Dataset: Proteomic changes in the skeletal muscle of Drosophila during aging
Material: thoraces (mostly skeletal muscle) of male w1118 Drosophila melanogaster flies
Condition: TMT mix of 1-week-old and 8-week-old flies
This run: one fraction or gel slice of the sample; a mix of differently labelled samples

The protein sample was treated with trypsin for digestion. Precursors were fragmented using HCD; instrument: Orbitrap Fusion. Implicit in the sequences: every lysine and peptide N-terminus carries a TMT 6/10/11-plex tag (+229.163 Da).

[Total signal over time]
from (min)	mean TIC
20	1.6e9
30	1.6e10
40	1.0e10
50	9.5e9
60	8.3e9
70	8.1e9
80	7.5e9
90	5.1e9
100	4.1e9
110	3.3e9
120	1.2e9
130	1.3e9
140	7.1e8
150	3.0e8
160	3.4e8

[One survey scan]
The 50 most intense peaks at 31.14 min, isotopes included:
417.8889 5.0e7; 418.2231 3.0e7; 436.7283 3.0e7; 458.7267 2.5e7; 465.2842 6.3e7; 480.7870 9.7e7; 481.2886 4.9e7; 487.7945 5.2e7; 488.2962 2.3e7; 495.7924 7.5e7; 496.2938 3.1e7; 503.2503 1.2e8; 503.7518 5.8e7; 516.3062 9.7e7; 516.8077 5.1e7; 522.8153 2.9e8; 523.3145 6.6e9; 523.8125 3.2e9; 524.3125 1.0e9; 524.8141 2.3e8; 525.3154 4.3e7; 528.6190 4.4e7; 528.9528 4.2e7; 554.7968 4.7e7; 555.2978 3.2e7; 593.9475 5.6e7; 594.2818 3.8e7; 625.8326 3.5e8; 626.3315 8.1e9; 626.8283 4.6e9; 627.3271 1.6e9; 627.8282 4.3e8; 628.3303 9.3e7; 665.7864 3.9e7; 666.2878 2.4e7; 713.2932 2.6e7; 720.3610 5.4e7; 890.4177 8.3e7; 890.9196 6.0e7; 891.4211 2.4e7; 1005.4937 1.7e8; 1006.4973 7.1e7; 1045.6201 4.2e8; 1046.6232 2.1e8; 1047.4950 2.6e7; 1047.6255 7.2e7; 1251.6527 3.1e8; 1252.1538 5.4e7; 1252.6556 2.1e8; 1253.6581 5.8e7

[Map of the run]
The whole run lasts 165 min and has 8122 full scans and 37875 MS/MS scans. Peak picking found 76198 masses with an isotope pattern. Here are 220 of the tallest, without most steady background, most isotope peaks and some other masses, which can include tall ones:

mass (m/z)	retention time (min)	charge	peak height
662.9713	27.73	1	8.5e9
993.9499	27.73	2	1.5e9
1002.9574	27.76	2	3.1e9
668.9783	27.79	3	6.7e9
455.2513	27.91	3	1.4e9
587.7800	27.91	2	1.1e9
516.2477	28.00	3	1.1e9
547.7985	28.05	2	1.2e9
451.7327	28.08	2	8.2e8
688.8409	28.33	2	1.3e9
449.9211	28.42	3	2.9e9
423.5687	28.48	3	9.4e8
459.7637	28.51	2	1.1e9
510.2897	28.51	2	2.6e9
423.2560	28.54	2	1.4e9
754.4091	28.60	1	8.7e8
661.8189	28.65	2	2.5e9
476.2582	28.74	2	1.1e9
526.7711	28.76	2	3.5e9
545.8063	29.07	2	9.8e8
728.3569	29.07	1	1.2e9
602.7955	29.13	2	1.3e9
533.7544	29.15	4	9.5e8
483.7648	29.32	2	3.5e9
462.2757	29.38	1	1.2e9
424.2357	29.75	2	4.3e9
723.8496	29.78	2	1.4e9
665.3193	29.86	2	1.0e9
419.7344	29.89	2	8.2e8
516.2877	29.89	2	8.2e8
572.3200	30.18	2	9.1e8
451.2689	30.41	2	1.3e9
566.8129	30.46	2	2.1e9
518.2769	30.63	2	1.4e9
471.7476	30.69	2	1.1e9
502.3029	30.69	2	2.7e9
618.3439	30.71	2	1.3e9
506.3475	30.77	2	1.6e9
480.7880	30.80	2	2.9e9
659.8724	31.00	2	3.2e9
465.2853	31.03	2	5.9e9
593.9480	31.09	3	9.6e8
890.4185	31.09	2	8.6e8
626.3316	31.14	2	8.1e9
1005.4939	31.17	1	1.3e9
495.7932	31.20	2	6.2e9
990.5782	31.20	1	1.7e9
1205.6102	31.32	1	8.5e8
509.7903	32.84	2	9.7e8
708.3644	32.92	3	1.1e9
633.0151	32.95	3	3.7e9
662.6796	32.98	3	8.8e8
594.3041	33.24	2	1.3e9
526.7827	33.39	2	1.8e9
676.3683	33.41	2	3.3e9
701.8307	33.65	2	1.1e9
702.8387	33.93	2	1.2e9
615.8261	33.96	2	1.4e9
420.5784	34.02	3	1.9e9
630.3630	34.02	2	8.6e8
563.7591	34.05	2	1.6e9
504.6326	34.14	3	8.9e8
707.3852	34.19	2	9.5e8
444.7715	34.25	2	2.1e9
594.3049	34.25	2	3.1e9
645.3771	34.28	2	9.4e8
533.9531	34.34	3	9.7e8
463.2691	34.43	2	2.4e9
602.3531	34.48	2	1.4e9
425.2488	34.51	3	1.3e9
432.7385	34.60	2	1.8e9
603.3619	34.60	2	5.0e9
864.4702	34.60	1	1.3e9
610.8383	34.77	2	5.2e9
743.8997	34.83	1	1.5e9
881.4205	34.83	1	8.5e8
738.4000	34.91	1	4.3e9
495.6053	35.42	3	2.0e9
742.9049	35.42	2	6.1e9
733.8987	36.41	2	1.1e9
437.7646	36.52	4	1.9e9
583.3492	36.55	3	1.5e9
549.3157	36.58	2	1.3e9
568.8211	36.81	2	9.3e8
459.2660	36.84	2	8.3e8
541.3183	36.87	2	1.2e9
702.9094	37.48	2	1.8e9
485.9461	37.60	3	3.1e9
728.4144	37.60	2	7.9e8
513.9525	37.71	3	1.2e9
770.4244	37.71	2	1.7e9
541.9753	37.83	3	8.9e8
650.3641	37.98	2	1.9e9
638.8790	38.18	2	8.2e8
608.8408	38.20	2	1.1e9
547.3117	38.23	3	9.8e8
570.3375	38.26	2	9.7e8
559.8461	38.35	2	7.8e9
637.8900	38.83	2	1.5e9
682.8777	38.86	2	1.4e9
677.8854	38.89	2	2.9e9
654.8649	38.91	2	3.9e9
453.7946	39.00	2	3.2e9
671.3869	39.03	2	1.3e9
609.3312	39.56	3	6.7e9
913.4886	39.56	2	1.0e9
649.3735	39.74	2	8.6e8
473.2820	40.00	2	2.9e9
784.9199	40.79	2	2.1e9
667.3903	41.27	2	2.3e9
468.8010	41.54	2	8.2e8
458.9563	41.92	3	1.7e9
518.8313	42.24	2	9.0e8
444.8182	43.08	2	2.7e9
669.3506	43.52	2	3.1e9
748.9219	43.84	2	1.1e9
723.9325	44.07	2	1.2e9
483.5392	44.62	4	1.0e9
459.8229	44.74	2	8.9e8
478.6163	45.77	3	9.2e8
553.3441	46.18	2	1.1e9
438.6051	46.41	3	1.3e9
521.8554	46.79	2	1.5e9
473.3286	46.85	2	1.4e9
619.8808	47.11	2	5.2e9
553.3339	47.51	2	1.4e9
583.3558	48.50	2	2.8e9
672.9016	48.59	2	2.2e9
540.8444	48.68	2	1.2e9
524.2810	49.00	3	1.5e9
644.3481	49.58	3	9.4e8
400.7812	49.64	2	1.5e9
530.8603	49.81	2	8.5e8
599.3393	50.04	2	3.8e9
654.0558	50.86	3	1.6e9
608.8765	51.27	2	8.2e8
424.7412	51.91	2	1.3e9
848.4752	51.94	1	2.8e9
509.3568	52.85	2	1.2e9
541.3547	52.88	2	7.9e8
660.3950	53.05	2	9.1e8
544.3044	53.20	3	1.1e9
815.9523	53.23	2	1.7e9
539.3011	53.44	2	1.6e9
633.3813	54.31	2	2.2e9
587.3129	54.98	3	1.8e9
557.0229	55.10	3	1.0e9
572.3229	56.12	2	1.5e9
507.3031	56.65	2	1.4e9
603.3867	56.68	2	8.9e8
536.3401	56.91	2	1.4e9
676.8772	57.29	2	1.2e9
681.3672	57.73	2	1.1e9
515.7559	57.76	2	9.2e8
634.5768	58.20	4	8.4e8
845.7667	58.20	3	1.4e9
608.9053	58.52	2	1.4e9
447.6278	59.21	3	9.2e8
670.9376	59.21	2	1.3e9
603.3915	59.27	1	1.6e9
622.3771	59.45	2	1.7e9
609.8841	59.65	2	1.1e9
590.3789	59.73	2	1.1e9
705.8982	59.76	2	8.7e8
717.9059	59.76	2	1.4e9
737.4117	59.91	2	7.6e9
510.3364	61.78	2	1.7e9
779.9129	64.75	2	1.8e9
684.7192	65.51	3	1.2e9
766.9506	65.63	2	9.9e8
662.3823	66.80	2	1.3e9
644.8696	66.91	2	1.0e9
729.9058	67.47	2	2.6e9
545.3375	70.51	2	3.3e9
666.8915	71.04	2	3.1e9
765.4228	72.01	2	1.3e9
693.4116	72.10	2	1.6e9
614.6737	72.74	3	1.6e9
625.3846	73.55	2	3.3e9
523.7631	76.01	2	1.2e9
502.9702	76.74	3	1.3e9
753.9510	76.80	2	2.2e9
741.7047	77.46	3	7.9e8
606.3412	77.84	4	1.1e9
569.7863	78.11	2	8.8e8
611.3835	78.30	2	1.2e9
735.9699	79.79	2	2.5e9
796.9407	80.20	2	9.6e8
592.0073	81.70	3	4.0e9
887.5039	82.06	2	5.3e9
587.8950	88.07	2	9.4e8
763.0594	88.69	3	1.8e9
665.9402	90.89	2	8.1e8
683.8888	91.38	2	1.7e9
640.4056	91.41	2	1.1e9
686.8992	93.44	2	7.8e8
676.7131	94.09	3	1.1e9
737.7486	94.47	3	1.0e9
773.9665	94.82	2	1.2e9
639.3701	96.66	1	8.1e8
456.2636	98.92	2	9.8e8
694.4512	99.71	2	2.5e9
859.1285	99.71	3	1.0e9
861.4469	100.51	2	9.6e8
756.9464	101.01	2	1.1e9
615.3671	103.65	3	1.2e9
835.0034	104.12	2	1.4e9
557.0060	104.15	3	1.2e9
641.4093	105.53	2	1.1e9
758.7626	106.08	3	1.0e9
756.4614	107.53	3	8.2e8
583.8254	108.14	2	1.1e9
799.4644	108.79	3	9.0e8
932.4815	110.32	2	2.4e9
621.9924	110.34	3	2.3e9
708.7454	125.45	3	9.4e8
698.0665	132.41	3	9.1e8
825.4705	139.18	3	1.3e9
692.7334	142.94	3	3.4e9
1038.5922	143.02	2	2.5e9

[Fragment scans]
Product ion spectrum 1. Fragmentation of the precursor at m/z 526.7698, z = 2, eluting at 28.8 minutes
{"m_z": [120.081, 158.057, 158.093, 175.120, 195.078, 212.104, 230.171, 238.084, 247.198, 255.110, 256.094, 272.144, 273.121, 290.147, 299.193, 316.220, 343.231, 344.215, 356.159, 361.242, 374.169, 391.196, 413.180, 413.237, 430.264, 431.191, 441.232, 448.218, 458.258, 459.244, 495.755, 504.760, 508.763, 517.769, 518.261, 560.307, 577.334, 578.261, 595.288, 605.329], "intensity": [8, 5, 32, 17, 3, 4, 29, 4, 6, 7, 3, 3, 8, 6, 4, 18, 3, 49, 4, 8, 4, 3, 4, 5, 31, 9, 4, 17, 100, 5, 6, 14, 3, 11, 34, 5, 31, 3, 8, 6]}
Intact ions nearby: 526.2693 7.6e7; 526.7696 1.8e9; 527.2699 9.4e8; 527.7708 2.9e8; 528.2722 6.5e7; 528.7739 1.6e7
Fragment matches: y1 at 175.120, y2 at 290.147, y3 at 391.196, y4 at 448.218, y5 at 595.288, b1 at 344.215, b2 at 458.258, b3 at 605.329, y1-NH3 at 158.093, y2-NH3 at 273.121, y3-NH3 at 374.169, y4-NH3 at 431.191, y5-NH3 at 578.261, b2-NH3 at 441.232, a1 at 316.220, a2 at 430.264, a3 at 577.334, prec-H2O 2+ at 517.769, prec-NH3 2+ at 518.261, imm. F at 120.081, whole tag at 230.171
Peptide: NNFGTDR
Estimated confidence: very strong
Protein: Stretchin-Mlck, isoform U (Strn-Mlck, A0A0B4KG35)

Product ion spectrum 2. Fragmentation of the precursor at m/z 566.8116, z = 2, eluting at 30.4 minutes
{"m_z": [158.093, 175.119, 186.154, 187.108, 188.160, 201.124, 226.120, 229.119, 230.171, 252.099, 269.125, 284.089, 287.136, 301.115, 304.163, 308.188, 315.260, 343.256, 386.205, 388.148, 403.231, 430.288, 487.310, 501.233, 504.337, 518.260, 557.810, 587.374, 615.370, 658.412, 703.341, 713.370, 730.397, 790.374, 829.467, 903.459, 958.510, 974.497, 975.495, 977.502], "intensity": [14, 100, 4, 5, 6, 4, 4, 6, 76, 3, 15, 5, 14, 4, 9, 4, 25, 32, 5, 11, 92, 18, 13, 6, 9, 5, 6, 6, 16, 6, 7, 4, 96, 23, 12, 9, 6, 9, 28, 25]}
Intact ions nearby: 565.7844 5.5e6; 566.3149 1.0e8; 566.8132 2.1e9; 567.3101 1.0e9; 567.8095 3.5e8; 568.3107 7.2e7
Fragment matches: y1 at 175.119, y2 at 304.163, y3 at 403.231, y4 at 518.260, y6 at 703.341, y7 at 790.374, b1 at 343.256, b2 at 430.288, b3 at 487.310, b4 at 615.370, b5 at 730.397, b6 at 829.467, b7 at 958.510, y1-NH3 at 158.093, y2-NH3 at 287.136, y3-NH3 at 386.205, y4-NH3 at 501.233, b5-NH3 at 713.370, a1 at 315.260, a4 at 587.374, prec-H2O 2+ at 557.810, internal VE-CO at 201.124, internal VE at 229.119, internal GQD at 301.115, internal SGQD at 388.148, whole tag at 230.171
Peptide: LSGQDVER
Estimated confidence: very strong
Protein: 2-oxoglutarate dehydrogenase, mitochondrial (Ogdh1, A8JNU6)

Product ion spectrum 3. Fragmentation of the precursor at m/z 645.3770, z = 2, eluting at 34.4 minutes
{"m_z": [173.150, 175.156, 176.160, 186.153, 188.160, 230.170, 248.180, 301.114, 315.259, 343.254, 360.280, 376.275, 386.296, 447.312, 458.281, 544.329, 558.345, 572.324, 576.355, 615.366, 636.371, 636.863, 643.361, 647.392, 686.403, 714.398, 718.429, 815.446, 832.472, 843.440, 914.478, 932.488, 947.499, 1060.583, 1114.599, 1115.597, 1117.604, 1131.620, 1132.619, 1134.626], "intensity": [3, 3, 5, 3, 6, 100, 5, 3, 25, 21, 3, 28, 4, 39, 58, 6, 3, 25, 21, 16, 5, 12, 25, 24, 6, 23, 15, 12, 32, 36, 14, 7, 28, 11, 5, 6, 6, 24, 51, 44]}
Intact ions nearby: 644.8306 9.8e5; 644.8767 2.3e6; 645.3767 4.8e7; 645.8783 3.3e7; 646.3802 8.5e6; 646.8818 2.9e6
Fragment matches: y1 at 376.275, y2 at 447.312, y3 at 576.355, y4 at 647.392, y5 at 718.429, y6 at 832.472, y7 at 947.499, b1 at 343.254, b2 at 458.281, b3 at 572.324, b4 at 643.361, b5 at 714.398, b6 at 843.440, b7 at 914.478, y3-H2O at 558.345, y6-NH3 at 815.446, a1 at 315.259, a3 at 544.329, a4 at 615.366, a5 at 686.403, prec-H2O 2+ at 636.371, prec-NH3 2+ at 636.863, internal DNA at 301.114, whole tag at 230.170
Peptide: IDNAAEAK
Estimated confidence: very strong
Protein: Hulk, isoform F (hlk, E1JGY6)

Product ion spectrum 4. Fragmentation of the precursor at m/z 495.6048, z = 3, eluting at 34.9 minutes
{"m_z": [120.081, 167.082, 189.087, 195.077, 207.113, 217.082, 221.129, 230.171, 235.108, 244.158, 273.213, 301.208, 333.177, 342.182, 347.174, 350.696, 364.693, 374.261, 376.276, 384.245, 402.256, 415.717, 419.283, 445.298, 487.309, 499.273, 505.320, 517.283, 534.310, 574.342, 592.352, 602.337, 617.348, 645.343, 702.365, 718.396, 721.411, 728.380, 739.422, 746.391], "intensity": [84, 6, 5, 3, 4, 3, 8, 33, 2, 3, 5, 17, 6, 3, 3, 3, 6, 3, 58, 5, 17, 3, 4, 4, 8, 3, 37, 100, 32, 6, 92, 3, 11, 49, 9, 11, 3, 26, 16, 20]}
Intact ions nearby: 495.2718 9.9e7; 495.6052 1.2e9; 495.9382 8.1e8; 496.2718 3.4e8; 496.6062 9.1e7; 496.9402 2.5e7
Fragment matches: y1 at 376.276, y2 at 505.320, y3 at 592.352, y4 at 739.422, b1 at 301.208, b2 at 402.256, b3 at 517.283, b4 at 645.343, b5 at 746.391, y2-H2O at 487.309, y2-H2O 2+ at 244.158, y3-H2O at 574.342, y4-H2O at 721.411, b2-H2O at 384.245, b3-H2O at 499.273, b5-H2O at 728.380, a1 at 273.213, a2 at 374.261, a4 at 617.348, a5 at 718.396, internal TD-CO at 189.087, internal FS-CO at 207.113, internal TD at 217.082, internal FS at 235.108, imm. F at 120.081, whole tag at 230.171
Peptide: ATDQTFSEK
Estimated confidence: very strong
Protein: Myosin heavy chain, muscle (Mhc, P05661)

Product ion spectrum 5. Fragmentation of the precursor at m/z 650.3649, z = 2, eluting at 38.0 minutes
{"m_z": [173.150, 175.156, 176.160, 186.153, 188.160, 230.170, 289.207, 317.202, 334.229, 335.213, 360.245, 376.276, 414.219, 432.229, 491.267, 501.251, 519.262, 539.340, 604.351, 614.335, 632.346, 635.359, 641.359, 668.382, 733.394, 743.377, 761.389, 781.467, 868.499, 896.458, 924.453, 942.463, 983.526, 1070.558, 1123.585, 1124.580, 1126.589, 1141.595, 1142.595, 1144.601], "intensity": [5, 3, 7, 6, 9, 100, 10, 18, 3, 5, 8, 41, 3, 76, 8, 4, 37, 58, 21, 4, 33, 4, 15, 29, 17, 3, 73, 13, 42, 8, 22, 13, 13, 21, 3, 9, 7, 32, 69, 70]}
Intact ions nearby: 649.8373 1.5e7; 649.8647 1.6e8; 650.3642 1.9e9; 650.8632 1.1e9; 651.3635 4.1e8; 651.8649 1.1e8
Fragment matches: y1 at 376.276, y2 at 539.340, y3 at 668.382, y4 at 781.467, y5 at 868.499, y6 at 983.526, b1 at 317.202, b2 at 432.229, b3 at 519.262, b4 at 632.346, b5 at 761.389, b6 at 924.453, b2-H2O at 414.219, b3-H2O at 501.251, b4-H2O at 614.335, b5-H2O at 743.377, a1 at 289.207, a3 at 491.267, a4 at 604.351, a5 at 733.394, a6 at 896.458, prec-H2O 2+ at 641.359, whole tag at 230.170
Peptide: SDSLEYK
Estimated confidence: very strong
Protein: Apolipophorins (apolpp, Q9V496)

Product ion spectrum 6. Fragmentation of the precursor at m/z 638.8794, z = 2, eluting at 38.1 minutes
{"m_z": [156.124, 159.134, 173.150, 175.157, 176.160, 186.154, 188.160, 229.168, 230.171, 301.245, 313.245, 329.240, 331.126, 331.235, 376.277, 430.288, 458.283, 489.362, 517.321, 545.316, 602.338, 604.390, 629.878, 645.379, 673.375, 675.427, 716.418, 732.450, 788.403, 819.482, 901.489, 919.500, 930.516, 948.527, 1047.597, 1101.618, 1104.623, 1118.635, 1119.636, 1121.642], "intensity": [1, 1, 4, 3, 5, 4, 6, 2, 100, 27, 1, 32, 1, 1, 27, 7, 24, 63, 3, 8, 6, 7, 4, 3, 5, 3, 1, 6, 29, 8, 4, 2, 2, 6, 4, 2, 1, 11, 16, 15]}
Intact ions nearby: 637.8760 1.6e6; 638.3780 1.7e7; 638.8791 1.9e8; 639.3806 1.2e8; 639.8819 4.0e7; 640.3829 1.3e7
Fragment matches: y1 at 376.277, y2 at 489.362, y3 at 604.390, y4 at 675.427, y5 at 732.450, y6 at 819.482, y7 at 948.527, b1 at 329.240, b2 at 458.283, b3 at 545.316, b4 at 602.338, b5 at 673.375, b6 at 788.403, b7 at 901.489, y7-H2O at 930.516, a1 at 301.245, a2 at 430.288, a3 at 517.321, a5 at 645.379, prec-H2O 2+ at 629.878, internal SGAD at 331.126, whole tag at 230.171
Peptide: VESGADLK
Estimated confidence: very strong
Protein: Glycogen [starch] synthase (Glys, Q9VFC8)

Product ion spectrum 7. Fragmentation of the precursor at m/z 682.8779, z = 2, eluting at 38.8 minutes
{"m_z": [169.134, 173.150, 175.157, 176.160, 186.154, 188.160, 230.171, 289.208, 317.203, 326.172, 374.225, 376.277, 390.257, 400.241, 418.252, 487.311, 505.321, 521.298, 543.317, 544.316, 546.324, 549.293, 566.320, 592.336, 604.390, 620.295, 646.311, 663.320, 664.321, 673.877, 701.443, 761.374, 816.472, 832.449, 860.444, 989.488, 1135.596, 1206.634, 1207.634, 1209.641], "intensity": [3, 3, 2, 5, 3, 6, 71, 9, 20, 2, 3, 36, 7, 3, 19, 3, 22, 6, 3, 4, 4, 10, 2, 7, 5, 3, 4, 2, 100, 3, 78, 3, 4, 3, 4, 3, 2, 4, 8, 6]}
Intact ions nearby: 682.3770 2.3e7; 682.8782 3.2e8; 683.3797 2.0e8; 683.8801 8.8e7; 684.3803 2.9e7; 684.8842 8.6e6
Fragment matches: y1 at 376.277, y2 at 505.321, y3 at 604.390, y4 at 701.443, y5 at 816.472, b1 at 317.203, b2 at 418.252, b3 at 549.293, b4 at 664.321, b5 at 761.374, b6 at 860.444, b7 at 989.488, y2-H2O at 487.311, b2-H2O at 400.241, b4-H2O at 646.311, a1 at 289.208, a2 at 390.257, a3 at 521.298, a6 at 832.449, prec-H2O 2+ at 673.877, internal PVE at 326.172, whole tag at 230.171
Peptide: STMDPVEK
Estimated confidence: very strong
Protein: Heat shock 70 kDa protein cognate 4 (Hsc70-4, P11147)

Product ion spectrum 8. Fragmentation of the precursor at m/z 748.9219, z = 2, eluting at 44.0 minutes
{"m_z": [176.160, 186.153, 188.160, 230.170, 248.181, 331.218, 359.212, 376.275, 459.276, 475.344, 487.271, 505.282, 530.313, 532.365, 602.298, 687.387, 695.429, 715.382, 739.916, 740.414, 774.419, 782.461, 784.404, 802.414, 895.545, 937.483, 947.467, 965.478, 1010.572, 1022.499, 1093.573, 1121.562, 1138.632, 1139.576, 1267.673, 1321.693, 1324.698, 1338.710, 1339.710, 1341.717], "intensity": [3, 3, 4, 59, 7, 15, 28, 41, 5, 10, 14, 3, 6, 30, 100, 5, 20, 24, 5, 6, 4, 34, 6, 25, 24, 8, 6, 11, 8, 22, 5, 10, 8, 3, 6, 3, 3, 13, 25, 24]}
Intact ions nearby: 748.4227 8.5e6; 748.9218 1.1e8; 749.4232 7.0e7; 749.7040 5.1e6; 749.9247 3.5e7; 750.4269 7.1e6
Fragment matches: y1 at 376.275, y2 at 475.344, y3 at 532.365, y4 at 695.429, y5 at 782.461, y6 at 895.545, y7 at 1010.572, y8 at 1138.632, b1 at 359.212, b2 at 487.271, b3 at 602.298, b4 at 715.382, b5 at 802.414, b6 at 965.478, b7 at 1022.499, b8 at 1121.562, b5-H2O at 784.404, b6-H2O at 947.467, a1 at 331.218, a2 at 459.276, a4 at 687.387, a5 at 774.419, a6 at 937.483, a8 at 1093.573, prec-H2O 2+ at 739.916, prec-NH3 2+ at 740.414, whole tag at 230.170
Peptide: EQDISYGVK
Estimated confidence: very strong
Protein: Protein Obscurin (Obsc, A8DYP0)

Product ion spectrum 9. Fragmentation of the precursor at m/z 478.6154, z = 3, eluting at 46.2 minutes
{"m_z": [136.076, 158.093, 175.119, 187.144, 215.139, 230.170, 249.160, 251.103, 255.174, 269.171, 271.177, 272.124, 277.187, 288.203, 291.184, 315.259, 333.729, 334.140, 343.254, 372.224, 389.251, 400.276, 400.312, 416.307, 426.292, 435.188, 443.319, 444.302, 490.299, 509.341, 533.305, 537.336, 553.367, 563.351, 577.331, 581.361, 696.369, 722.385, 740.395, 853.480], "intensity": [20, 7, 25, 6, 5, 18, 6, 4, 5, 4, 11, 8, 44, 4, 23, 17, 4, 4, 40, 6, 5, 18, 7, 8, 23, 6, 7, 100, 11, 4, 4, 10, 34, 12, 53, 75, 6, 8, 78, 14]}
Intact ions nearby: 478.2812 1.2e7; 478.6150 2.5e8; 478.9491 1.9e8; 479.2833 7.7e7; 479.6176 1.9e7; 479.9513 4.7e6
Fragment matches: y1 at 175.119, y2 at 288.203, y3 at 389.251, y4 at 490.299, y5 at 577.331, y6 at 740.395, y7 at 853.480, b1 at 343.254, b2 at 444.302, b3 at 581.361, b3 2+ at 291.184, y1-NH3 at 158.093, y2-NH3 at 271.177, y3-NH3 at 372.224, y6-H2O at 722.385, b2-H2O at 426.292, b3-H2O at 563.351, a1 at 315.259, a2 at 416.307, a3 at 553.367, internal TL-CO at 187.144, internal TL at 215.139, internal YS at 251.103, imm. Y at 136.076, whole tag at 230.170
Peptide: ITHIYSTTLR
Estimated confidence: very strong
Protein: Calcium-transporting ATPase sarcoplasmic/endoplasmic reticulum type (SERCA, P22700)

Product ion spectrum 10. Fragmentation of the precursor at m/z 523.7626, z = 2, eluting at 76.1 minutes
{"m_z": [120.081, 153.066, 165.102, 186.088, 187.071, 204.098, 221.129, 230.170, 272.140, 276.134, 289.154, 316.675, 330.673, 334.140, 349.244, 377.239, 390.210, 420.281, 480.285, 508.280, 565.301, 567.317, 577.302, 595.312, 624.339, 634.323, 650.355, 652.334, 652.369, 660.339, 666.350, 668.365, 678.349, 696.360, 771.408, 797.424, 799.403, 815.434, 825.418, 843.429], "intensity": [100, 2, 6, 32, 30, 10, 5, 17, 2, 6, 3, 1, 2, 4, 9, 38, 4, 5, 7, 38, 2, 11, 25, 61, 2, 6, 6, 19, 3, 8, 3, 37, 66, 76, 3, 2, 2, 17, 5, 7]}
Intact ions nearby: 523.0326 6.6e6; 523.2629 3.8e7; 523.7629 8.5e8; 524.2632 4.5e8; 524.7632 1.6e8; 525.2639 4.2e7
Fragment matches: y2 at 204.098, b1 at 377.239, b2 at 508.280, b3 at 595.312, b4 at 696.360, b5 at 843.429, y2-H2O at 186.088, y2-NH3 at 187.071, y3-NH3 at 334.140, b3-H2O at 577.302, b4-H2O at 678.349, b5-H2O at 825.418, a1 at 349.244, a2 at 480.285, a3 at 567.317, a4 at 668.365, a5 at 815.434, internal FQ at 276.134, imm. F at 120.081, whole tag at 230.170
Peptide: FMSTFQG
Estimated confidence: strong
Protein: ATP synthase subunit alpha, mitochondrial (blw, P35381)

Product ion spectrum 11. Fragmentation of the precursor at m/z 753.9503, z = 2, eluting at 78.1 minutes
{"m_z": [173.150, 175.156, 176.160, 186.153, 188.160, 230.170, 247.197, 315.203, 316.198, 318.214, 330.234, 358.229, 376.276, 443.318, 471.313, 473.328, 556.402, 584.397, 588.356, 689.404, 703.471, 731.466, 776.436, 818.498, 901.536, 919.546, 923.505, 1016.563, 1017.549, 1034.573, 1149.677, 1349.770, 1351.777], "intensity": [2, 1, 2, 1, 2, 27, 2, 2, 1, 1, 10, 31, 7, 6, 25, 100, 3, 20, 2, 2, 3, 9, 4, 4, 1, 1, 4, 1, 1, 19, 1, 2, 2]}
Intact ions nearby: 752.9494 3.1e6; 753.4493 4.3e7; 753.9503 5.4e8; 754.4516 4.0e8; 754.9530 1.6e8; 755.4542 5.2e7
Fragment matches: y1 at 376.276, y2 at 473.328, y3 at 588.356, y4 at 689.404, y5 at 776.436, y6 at 923.505, y8 at 1149.677, b1 at 358.229, b2 at 471.313, b3 at 584.397, b4 at 731.466, b5 at 818.498, b6 at 919.546, b7 at 1034.573, b6-H2O at 901.536, b7-H2O at 1016.563, b7-NH3 at 1017.549, a1 at 330.234, a2 at 443.318, a3 at 556.402, a4 at 703.471, whole tag at 230.170
Peptide: QLLFSTDPK
Estimated confidence: very strong
Protein: Fructose-bisphosphate aldolase (Ald1, P07764)

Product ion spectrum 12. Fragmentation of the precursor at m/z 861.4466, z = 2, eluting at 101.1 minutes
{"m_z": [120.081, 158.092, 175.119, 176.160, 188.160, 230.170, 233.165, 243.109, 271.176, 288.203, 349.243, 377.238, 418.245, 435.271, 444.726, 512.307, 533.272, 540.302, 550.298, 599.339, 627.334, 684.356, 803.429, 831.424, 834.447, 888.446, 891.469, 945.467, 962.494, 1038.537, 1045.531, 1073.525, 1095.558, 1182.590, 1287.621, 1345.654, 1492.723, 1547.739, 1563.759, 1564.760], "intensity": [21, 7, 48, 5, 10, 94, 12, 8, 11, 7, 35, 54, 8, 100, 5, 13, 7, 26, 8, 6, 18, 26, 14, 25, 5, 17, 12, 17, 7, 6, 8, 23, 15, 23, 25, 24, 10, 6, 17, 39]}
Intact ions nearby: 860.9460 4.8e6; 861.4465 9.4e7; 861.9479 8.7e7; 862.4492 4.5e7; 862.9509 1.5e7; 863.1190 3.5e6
Fragment matches: y1 at 175.119, y2 at 288.203, y3 at 435.271, y4 at 550.298, y7 at 834.447, y8 at 891.469, y9 at 1038.537, y10 at 1095.558, y11 at 1182.590, y12 at 1345.654, b1 at 377.238, b2 at 540.302, b3 at 627.334, b4 at 684.356, b5 at 831.424, b6 at 888.446, b7 at 945.467, b8 at 1073.525, b10 at 1287.621, y1-NH3 at 158.092, y2-NH3 at 271.176, y3-NH3 at 418.245, y4-NH3 at 533.272, a1 at 349.243, a2 at 512.307, a3 at 599.339, a5 at 803.429, a8 at 1045.531, internal GGQ at 243.109, imm. F at 120.081, whole tag at 230.170
Peptide: FYSGFGGQVDFIR
Estimated confidence: very strong
Protein: GM14349p (anon-WO0153538.36, Q9VAC1)

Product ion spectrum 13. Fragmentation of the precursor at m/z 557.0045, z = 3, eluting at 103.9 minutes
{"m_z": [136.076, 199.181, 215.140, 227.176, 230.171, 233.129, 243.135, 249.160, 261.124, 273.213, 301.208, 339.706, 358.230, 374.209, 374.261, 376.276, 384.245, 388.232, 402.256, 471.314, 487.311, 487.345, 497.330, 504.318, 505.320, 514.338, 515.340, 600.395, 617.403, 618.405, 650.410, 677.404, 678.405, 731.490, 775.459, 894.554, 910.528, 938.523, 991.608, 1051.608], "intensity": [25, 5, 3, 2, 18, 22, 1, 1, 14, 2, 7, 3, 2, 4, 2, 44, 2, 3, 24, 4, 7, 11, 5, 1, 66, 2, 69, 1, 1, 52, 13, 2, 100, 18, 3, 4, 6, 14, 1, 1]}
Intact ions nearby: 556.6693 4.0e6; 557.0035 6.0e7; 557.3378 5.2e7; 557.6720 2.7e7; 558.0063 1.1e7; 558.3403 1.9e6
Fragment matches: y1 at 376.276, y2 at 505.320, y3 at 618.405, y4 at 731.490, y5 at 894.554, y6 at 991.608, b1 at 301.208, b2 at 402.256, b3 at 515.340, b4 at 678.405, b5 at 775.459, b6 at 938.523, b7 at 1051.608, y2-H2O at 487.311, y3-H2O at 600.395, b2-H2O at 384.245, b3-H2O at 497.330, a1 at 273.213, a2 at 374.261, a3 at 487.345, a4 at 650.410, a6 at 910.528, internal LL-CO at 199.181, internal TL at 215.140, internal LL at 227.176, internal YP-CO at 233.129, internal LE at 243.135, internal YP at 261.124, internal LYP at 374.209, imm. Y at 136.076, whole tag at 230.171
Peptide: ATLYPYLLEK
Estimated confidence: very strong
Protein: Cytochrome c oxidase subunit 5A, mitochondrial (COX5A, Q94514)

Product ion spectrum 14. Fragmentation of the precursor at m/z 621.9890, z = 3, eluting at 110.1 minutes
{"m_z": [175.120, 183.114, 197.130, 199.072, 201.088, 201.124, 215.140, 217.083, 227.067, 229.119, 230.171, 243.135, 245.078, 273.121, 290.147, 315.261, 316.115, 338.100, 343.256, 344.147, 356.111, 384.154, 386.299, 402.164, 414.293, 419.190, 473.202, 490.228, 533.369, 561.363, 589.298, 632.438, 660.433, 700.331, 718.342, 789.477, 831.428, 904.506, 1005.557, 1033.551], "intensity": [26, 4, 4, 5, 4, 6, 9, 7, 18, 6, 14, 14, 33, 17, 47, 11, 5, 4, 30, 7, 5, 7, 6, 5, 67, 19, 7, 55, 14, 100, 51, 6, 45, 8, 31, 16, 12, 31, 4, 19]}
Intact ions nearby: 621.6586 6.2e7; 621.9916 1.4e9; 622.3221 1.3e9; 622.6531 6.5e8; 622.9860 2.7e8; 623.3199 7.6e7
Fragment matches: y1 at 175.120, y2 at 290.147, y3 at 419.190, y4 at 490.228, y5 at 589.298, y6 at 718.342, y7 at 831.428, b1 at 343.256, b2 at 414.293, b3 at 561.363, b4 at 660.433, b5 at 789.477, b6 at 904.506, b7 at 1033.551, y2-NH3 at 273.121, y3-NH3 at 402.164, y4-NH3 at 473.202, y6-H2O at 700.331, a1 at 315.261, a2 at 386.299, a3 at 533.369, a4 at 632.438, a7 at 1005.557, internal AE at 201.088, internal VE-CO at 201.124, internal EL-CO at 215.140, internal ED-CO at 217.083, internal ED-H2O at 227.067, internal VE at 229.119, internal EL at 243.135, internal ED at 245.078, internal AED at 316.115, internal VED at 344.147, whole tag at 230.171
Peptide: LAFVEDELEVAEDR
Estimated confidence: very strong
Protein: Isoform Embryonic of Tropomyosin-2 (Tm2, P09491-2) (or a close relative)

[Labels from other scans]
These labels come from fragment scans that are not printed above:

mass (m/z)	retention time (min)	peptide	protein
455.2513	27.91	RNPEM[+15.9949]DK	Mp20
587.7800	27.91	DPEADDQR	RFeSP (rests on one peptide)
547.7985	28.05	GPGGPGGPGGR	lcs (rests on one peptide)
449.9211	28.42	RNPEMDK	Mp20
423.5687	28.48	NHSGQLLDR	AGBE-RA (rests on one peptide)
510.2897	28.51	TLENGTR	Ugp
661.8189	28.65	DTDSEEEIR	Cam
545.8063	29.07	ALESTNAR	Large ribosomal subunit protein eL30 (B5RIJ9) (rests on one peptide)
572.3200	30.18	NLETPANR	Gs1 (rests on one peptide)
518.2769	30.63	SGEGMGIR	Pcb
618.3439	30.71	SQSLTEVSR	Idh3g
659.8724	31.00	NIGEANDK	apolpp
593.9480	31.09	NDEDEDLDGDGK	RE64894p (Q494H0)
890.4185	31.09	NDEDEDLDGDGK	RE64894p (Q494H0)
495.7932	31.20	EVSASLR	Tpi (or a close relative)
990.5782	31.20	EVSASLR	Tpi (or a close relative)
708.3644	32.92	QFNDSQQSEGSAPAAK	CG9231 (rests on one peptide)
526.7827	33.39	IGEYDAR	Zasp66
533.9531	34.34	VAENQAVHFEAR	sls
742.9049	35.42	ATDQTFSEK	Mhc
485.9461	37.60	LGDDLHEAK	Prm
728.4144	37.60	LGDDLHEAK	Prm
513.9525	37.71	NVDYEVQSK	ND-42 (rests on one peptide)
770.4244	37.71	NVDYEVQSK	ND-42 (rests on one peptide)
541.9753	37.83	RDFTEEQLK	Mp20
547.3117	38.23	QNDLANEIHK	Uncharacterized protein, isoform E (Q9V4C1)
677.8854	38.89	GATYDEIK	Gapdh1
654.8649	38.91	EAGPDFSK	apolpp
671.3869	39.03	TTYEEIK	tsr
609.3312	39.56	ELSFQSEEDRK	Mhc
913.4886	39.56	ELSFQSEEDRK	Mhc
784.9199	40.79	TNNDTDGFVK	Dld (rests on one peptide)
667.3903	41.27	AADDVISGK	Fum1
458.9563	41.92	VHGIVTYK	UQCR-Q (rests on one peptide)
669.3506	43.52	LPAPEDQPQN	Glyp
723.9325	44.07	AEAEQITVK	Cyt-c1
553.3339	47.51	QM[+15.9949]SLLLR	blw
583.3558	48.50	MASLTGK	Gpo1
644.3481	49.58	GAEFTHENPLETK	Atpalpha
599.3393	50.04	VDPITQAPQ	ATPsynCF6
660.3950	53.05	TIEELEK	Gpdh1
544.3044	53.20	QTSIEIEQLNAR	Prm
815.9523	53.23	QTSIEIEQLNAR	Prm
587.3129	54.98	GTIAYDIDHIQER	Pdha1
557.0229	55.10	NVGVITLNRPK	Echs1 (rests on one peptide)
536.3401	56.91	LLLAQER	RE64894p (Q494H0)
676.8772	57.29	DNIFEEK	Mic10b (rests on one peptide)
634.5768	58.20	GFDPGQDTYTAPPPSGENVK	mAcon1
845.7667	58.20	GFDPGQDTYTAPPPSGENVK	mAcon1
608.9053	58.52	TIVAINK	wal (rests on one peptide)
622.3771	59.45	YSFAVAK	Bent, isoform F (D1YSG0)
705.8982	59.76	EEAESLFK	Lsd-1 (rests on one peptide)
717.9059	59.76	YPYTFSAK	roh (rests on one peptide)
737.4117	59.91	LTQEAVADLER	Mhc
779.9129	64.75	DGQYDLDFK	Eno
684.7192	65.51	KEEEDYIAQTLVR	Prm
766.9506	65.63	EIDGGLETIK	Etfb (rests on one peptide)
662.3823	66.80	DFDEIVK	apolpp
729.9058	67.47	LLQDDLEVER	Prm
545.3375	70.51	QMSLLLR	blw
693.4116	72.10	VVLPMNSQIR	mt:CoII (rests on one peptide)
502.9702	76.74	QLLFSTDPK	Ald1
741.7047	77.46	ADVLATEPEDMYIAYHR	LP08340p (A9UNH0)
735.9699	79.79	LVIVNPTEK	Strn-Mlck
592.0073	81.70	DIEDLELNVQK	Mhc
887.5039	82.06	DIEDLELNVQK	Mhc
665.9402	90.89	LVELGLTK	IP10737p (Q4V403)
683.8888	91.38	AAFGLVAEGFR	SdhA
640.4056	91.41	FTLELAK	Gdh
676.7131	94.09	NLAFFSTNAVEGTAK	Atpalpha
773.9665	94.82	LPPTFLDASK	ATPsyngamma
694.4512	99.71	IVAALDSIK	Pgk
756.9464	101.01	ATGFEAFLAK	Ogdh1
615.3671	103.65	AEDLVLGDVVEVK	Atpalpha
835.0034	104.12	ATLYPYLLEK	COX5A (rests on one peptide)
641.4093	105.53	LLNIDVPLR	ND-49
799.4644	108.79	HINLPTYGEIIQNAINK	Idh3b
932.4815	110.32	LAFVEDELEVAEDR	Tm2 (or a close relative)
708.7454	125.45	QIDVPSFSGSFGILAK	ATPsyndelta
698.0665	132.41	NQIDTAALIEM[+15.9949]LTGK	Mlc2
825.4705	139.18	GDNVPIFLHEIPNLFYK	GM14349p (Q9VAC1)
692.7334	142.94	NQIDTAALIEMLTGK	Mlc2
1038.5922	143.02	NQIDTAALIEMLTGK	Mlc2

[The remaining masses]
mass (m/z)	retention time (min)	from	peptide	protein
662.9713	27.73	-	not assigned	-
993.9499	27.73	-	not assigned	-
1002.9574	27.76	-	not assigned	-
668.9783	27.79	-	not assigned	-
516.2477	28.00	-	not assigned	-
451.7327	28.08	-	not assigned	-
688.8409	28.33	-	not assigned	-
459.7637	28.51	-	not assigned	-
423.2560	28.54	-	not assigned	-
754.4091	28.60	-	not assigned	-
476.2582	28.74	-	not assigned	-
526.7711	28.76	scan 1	NNFGTDR	Strn-Mlck
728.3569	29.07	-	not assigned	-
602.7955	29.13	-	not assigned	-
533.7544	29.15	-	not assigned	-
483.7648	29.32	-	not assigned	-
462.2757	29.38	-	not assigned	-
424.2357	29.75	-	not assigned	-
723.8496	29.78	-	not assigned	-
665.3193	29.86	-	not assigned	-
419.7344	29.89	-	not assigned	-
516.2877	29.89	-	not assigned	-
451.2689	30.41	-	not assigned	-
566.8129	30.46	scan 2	LSGQDVER	Ogdh1
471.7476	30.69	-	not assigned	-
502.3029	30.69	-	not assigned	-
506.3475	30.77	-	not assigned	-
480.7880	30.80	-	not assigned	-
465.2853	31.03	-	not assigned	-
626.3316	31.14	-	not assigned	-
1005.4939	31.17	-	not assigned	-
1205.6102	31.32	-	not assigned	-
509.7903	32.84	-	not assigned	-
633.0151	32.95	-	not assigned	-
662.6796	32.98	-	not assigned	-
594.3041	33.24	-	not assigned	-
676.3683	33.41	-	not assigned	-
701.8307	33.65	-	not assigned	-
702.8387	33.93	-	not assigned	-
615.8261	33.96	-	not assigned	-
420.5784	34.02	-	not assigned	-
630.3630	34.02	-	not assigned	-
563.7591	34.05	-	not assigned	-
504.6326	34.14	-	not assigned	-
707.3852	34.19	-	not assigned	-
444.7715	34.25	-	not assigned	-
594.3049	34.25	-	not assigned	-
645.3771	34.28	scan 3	IDNAAEAK	hlk
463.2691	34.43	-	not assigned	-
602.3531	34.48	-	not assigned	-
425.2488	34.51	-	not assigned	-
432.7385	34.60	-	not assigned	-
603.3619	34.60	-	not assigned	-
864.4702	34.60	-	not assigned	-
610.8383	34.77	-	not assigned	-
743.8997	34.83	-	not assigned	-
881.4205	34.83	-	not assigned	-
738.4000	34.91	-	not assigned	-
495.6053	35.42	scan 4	ATDQTFSEK	Mhc
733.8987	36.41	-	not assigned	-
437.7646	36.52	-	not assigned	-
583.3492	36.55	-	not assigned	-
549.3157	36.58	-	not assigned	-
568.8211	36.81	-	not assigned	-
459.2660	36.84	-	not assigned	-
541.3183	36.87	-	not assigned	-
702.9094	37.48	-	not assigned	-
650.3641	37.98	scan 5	SDSLEYK	apolpp
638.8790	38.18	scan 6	VESGADLK	Glys
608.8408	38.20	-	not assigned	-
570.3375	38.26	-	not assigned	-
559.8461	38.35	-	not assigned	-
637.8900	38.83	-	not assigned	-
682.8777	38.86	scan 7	STMDPVEK	Hsc70-4
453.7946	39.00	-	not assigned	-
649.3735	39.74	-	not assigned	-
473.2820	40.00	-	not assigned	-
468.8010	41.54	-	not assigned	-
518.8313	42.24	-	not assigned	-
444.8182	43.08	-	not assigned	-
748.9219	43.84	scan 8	EQDISYGVK	Obsc
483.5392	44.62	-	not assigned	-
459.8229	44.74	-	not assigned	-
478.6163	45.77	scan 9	ITHIYSTTLR	SERCA
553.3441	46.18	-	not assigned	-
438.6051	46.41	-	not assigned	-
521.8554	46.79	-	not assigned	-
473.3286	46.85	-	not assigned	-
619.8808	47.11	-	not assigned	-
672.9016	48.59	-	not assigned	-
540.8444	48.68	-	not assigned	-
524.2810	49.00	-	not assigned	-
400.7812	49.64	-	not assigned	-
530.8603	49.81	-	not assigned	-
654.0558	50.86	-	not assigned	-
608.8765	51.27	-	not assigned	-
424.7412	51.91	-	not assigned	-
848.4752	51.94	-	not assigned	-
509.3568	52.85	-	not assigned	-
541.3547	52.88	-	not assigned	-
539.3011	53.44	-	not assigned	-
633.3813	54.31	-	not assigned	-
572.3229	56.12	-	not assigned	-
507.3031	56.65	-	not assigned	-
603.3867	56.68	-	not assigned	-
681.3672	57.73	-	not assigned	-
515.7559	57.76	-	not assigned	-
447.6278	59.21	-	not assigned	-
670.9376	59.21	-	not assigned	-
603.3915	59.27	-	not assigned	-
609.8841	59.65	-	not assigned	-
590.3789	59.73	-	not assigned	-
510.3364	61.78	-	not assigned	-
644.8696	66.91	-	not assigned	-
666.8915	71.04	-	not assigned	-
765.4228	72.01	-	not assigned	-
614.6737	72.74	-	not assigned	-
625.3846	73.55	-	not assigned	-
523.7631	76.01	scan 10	FMSTFQG	blw
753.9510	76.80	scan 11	QLLFSTDPK	Ald1
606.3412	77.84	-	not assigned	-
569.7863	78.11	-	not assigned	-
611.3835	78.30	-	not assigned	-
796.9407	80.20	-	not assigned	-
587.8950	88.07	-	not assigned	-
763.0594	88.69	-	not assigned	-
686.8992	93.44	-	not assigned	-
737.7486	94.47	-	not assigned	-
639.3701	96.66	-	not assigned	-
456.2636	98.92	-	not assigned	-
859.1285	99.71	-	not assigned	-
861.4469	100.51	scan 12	FYSGFGGQVDFIR	GM14349p (Q9VAC1)
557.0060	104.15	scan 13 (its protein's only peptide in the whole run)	ATLYPYLLEK	COX5A (rests on one peptide)
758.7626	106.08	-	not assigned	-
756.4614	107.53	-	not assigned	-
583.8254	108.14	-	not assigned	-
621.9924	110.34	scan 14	LAFVEDELEVAEDR	Tm2 (or a close relative)

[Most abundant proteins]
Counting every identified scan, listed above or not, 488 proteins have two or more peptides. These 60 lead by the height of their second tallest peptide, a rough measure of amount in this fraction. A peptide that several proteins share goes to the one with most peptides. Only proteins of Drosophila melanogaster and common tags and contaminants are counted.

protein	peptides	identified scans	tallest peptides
Myosin heavy chain, muscle (Mhc, P05661)	38	175	7.6e9 6.7e9 6.1e9
Apolipophorins (apolpp, Q9V496)	20	55	3.9e9 3.2e9 1.9e9
Paramyosin, long form (Prm, P35415)	3	18	3.1e9 2.6e9 2.6e7
Stretchin-Mlck, isoform U (Strn-Mlck, A0A0B4KG35)	12	27	3.5e9 2.5e9 1.9e8
ATP synthase subunit alpha, mitochondrial (blw, P35381)	11	146	3.3e9 1.2e9 3.9e8
Paramyosin, short form (Prm, P35416)	9	39	1.7e9 1.2e9 6.2e7
Bent, isoform F (bt, D1YSG0)	27	79	1.7e9 1.1e9 7.2e8
Sodium/potassium-transporting ATPase subunit alpha (Atpalpha, P13607)	7	39	1.2e9 1.1e9 9.4e8
2-oxoglutarate dehydrogenase, mitochondrial (Ogdh1, A8JNU6)	6	19	2.1e9 1.1e9 3.7e7
GM14349p (anon-WO0153538.36, Q9VAC1)	6	136	1.3e9 9.6e8 4.8e8
RE64894p (CG9297, Q494H0)	6	27	1.4e9 9.6e8 2.3e8
Muscle-specific protein 20 (Mp20, P14318)	3	8	2.9e9 8.9e8 1.8e7
Glycogen phosphorylase (Glyp, Q9XTL9)	5	192	3.1e9 7.2e8 3.8e8
PDZ and LIM domain protein Zasp (Zasp52, A1ZA47)	4	43	7.8e8 6.8e8 1.5e8
FI07350p (CG1648-RB, C9QP80)	3	15	6.8e8 6.6e8 2.1e7
Glyceraldehyde-3-phosphate dehydrogenase 1 (Gapdh1, P07486)	5	11	2.9e9 6.6e8 4.4e7
ATP synthase-coupling factor 6, mitochondrial (ATPsynCF6, Q24407)	3	10	3.8e9 6.0e8 1.8e6
Delta-1-pyrroline-5-carboxylate synthase (P5CS, Q9VNW6)	7	16	7.6e8 5.6e8 1.3e8
Titin (sls, Q9I7U4)	29	64	9.7e8 5.2e8 4.6e8
Fatty acid synthase (FASN1, B7Z001)	5	15	5.8e8 5.2e8 2.9e8
Succinate dehydrogenase [ubiquinone] flavoprotein subunit, mitochondrial (SdhA, Q94523)	6	31	1.7e9 5.1e8 4.7e8
ATP synthase subunit d, mitochondrial (ATPsynD, Q24251)	3	10	5.6e8 5.1e8 2.2e7
Calcium-binding protein (Scp2, O16158)	2	3	7.7e8 5.0e8
V-type proton ATPase catalytic subunit A isoform 1 (Vha68-1, P48602)	3	8	6.0e8 4.3e8 3.3e6
Z band alternatively spliced PDZ-motif protein 66, isoform E (Zasp66, Q8IQB4)	3	54	1.8e9 4.1e8 1.1e7
Phosphotransferase (Hex-A, Q9W330)	4	27	5.4e8 4.1e8 2.7e7
Glycerol-3-phosphate dehydrogenase (Gpo1, Q7K569)	7	44	2.8e9 3.7e8 2.0e8
Complex I-49kD (ND-49, Q9V4E0)	5	29	1.1e9 3.3e8 2.3e8
Heat shock 70 kDa protein cognate 4 (Hsc70-4, P11147)	2	35	1.4e9 3.0e8
Protein Obscurin (Obsc, A8DYP0)	13	32	1.1e9 2.9e8 2.0e8
Transporter (CG1732, Q6NND1)	3	5	3.6e8 2.9e8 1.2e7
Mitochondrial-processing peptidase subunit beta (UQCR-C1, Q9VFF0)	4	44	3.7e8 2.8e8 2.7e6
Protein disulfide-isomerase (Pdi, P54399)	2	24	5.8e8 2.8e8
Isocitrate dehydrogenase [NADP] (Idh, B7Z0E0)	2	13	6.6e8 2.8e8
AT21416p (Past1, Q8T8W3)	2	5	3.6e8 2.8e8
Alpha-actinin, sarcomeric (Actn, P18091)	6	23	5.2e8 2.7e8 1.7e8
Enoyl-[acyl-carrier-protein] reductase, mitochondrial (Mecr, Q9V6U9)	3	11	4.5e8 2.7e8 2.2e8
Ryanodine receptor (RyR, Q24498)	11	29	3.0e8 2.6e8 7.3e7
IP10737p (BcDNA:GH10614, Q4V403)	2	7	8.1e8 2.6e8
Uncharacterized protein, isoform D (Dmel\CG18135, Q86BI9)	2	3	2.8e8 2.6e8
MICOS complex subunit Mic60 (Mitofilin, P91928)	3	7	5.5e8 2.5e8 2.2e7
Spectrin alpha chain (alpha-Spec, P13395)	9	26	2.4e8 2.3e8 1.8e8
Very long-chain specific acyl-CoA dehydrogenase, mitochondrial (CG7461-RB, C9QPI7)	3	8	6.4e8 2.2e8 3.6e6
Phosphoglucomutase 1 (Pgm1, Q9VUY9)	2	23	4.9e8 2.1e8
Uncharacterized protein, isoform E (Dmel\CG1674, Q9V4C1)	5	13	9.8e8 2.1e8 5.7e7
Mitochondrial import inner membrane translocase subunit TIM44 (CG11779-RA, H5V8E8)	5	7	6.2e8 2.0e8 1.6e8
Esterase-6 (Est-6, P08171)	2	5	2.5e8 1.9e8
Aldehyde dehydrogenase type III, isoform Q (Aldh-III, A0A0C4DHC8)	3	10	2.3e8 1.8e8 5.1e7
Microtubule-associated protein futsch (futsch, Q9W596)	11	22	3.8e8 1.7e8 1.2e8
Short stop, isoform H (shot, A1Z9J3)	12	86	1.9e8 1.6e8 8.1e7
Muscle-specific protein 300 kDa (Msp300, M9MRD1)	20	37	1.7e8 1.6e8 1.5e8
Calcium-transporting ATPase sarcoplasmic/endoplasmic reticulum type (SERCA, P22700)	9	19	9.2e8 1.4e8 1.2e7
Uncharacterized protein, isoform B (CT19744, A0A0B4K6I6)	4	11	2.8e8 1.4e8 8.1e7
CAP, isoform AC (CAP, A0A6M3QH40)	3	5	1.9e8 1.4e8 1.1e8
Nucleoplasmin-like protein (Nlp, Q27415)	2	5	3.0e8 1.4e8
Actin-87E (Act87E, P10981) (or a close relative)	6	55	1.5e10 1.2e8 6.0e6
Laminin subunit beta-1 (LanB1, P11046)	4	6	4.6e8 1.2e8 1.1e8
C-1-tetrahydrofolate synthase, cytoplasmic (pug, O96553)	6	18	2.2e8 1.1e8 1.1e8
cAMP-dependent protein kinase catalytic subunit 1 (Pka-C1, P12370)	3	8	2.5e8 1.1e8 8.3e7
Leucine-rich PPR motif-containing protein, mitochondrial (bsf, Q9VJ86)	3	6	1.6e8 1.1e8 1.4e7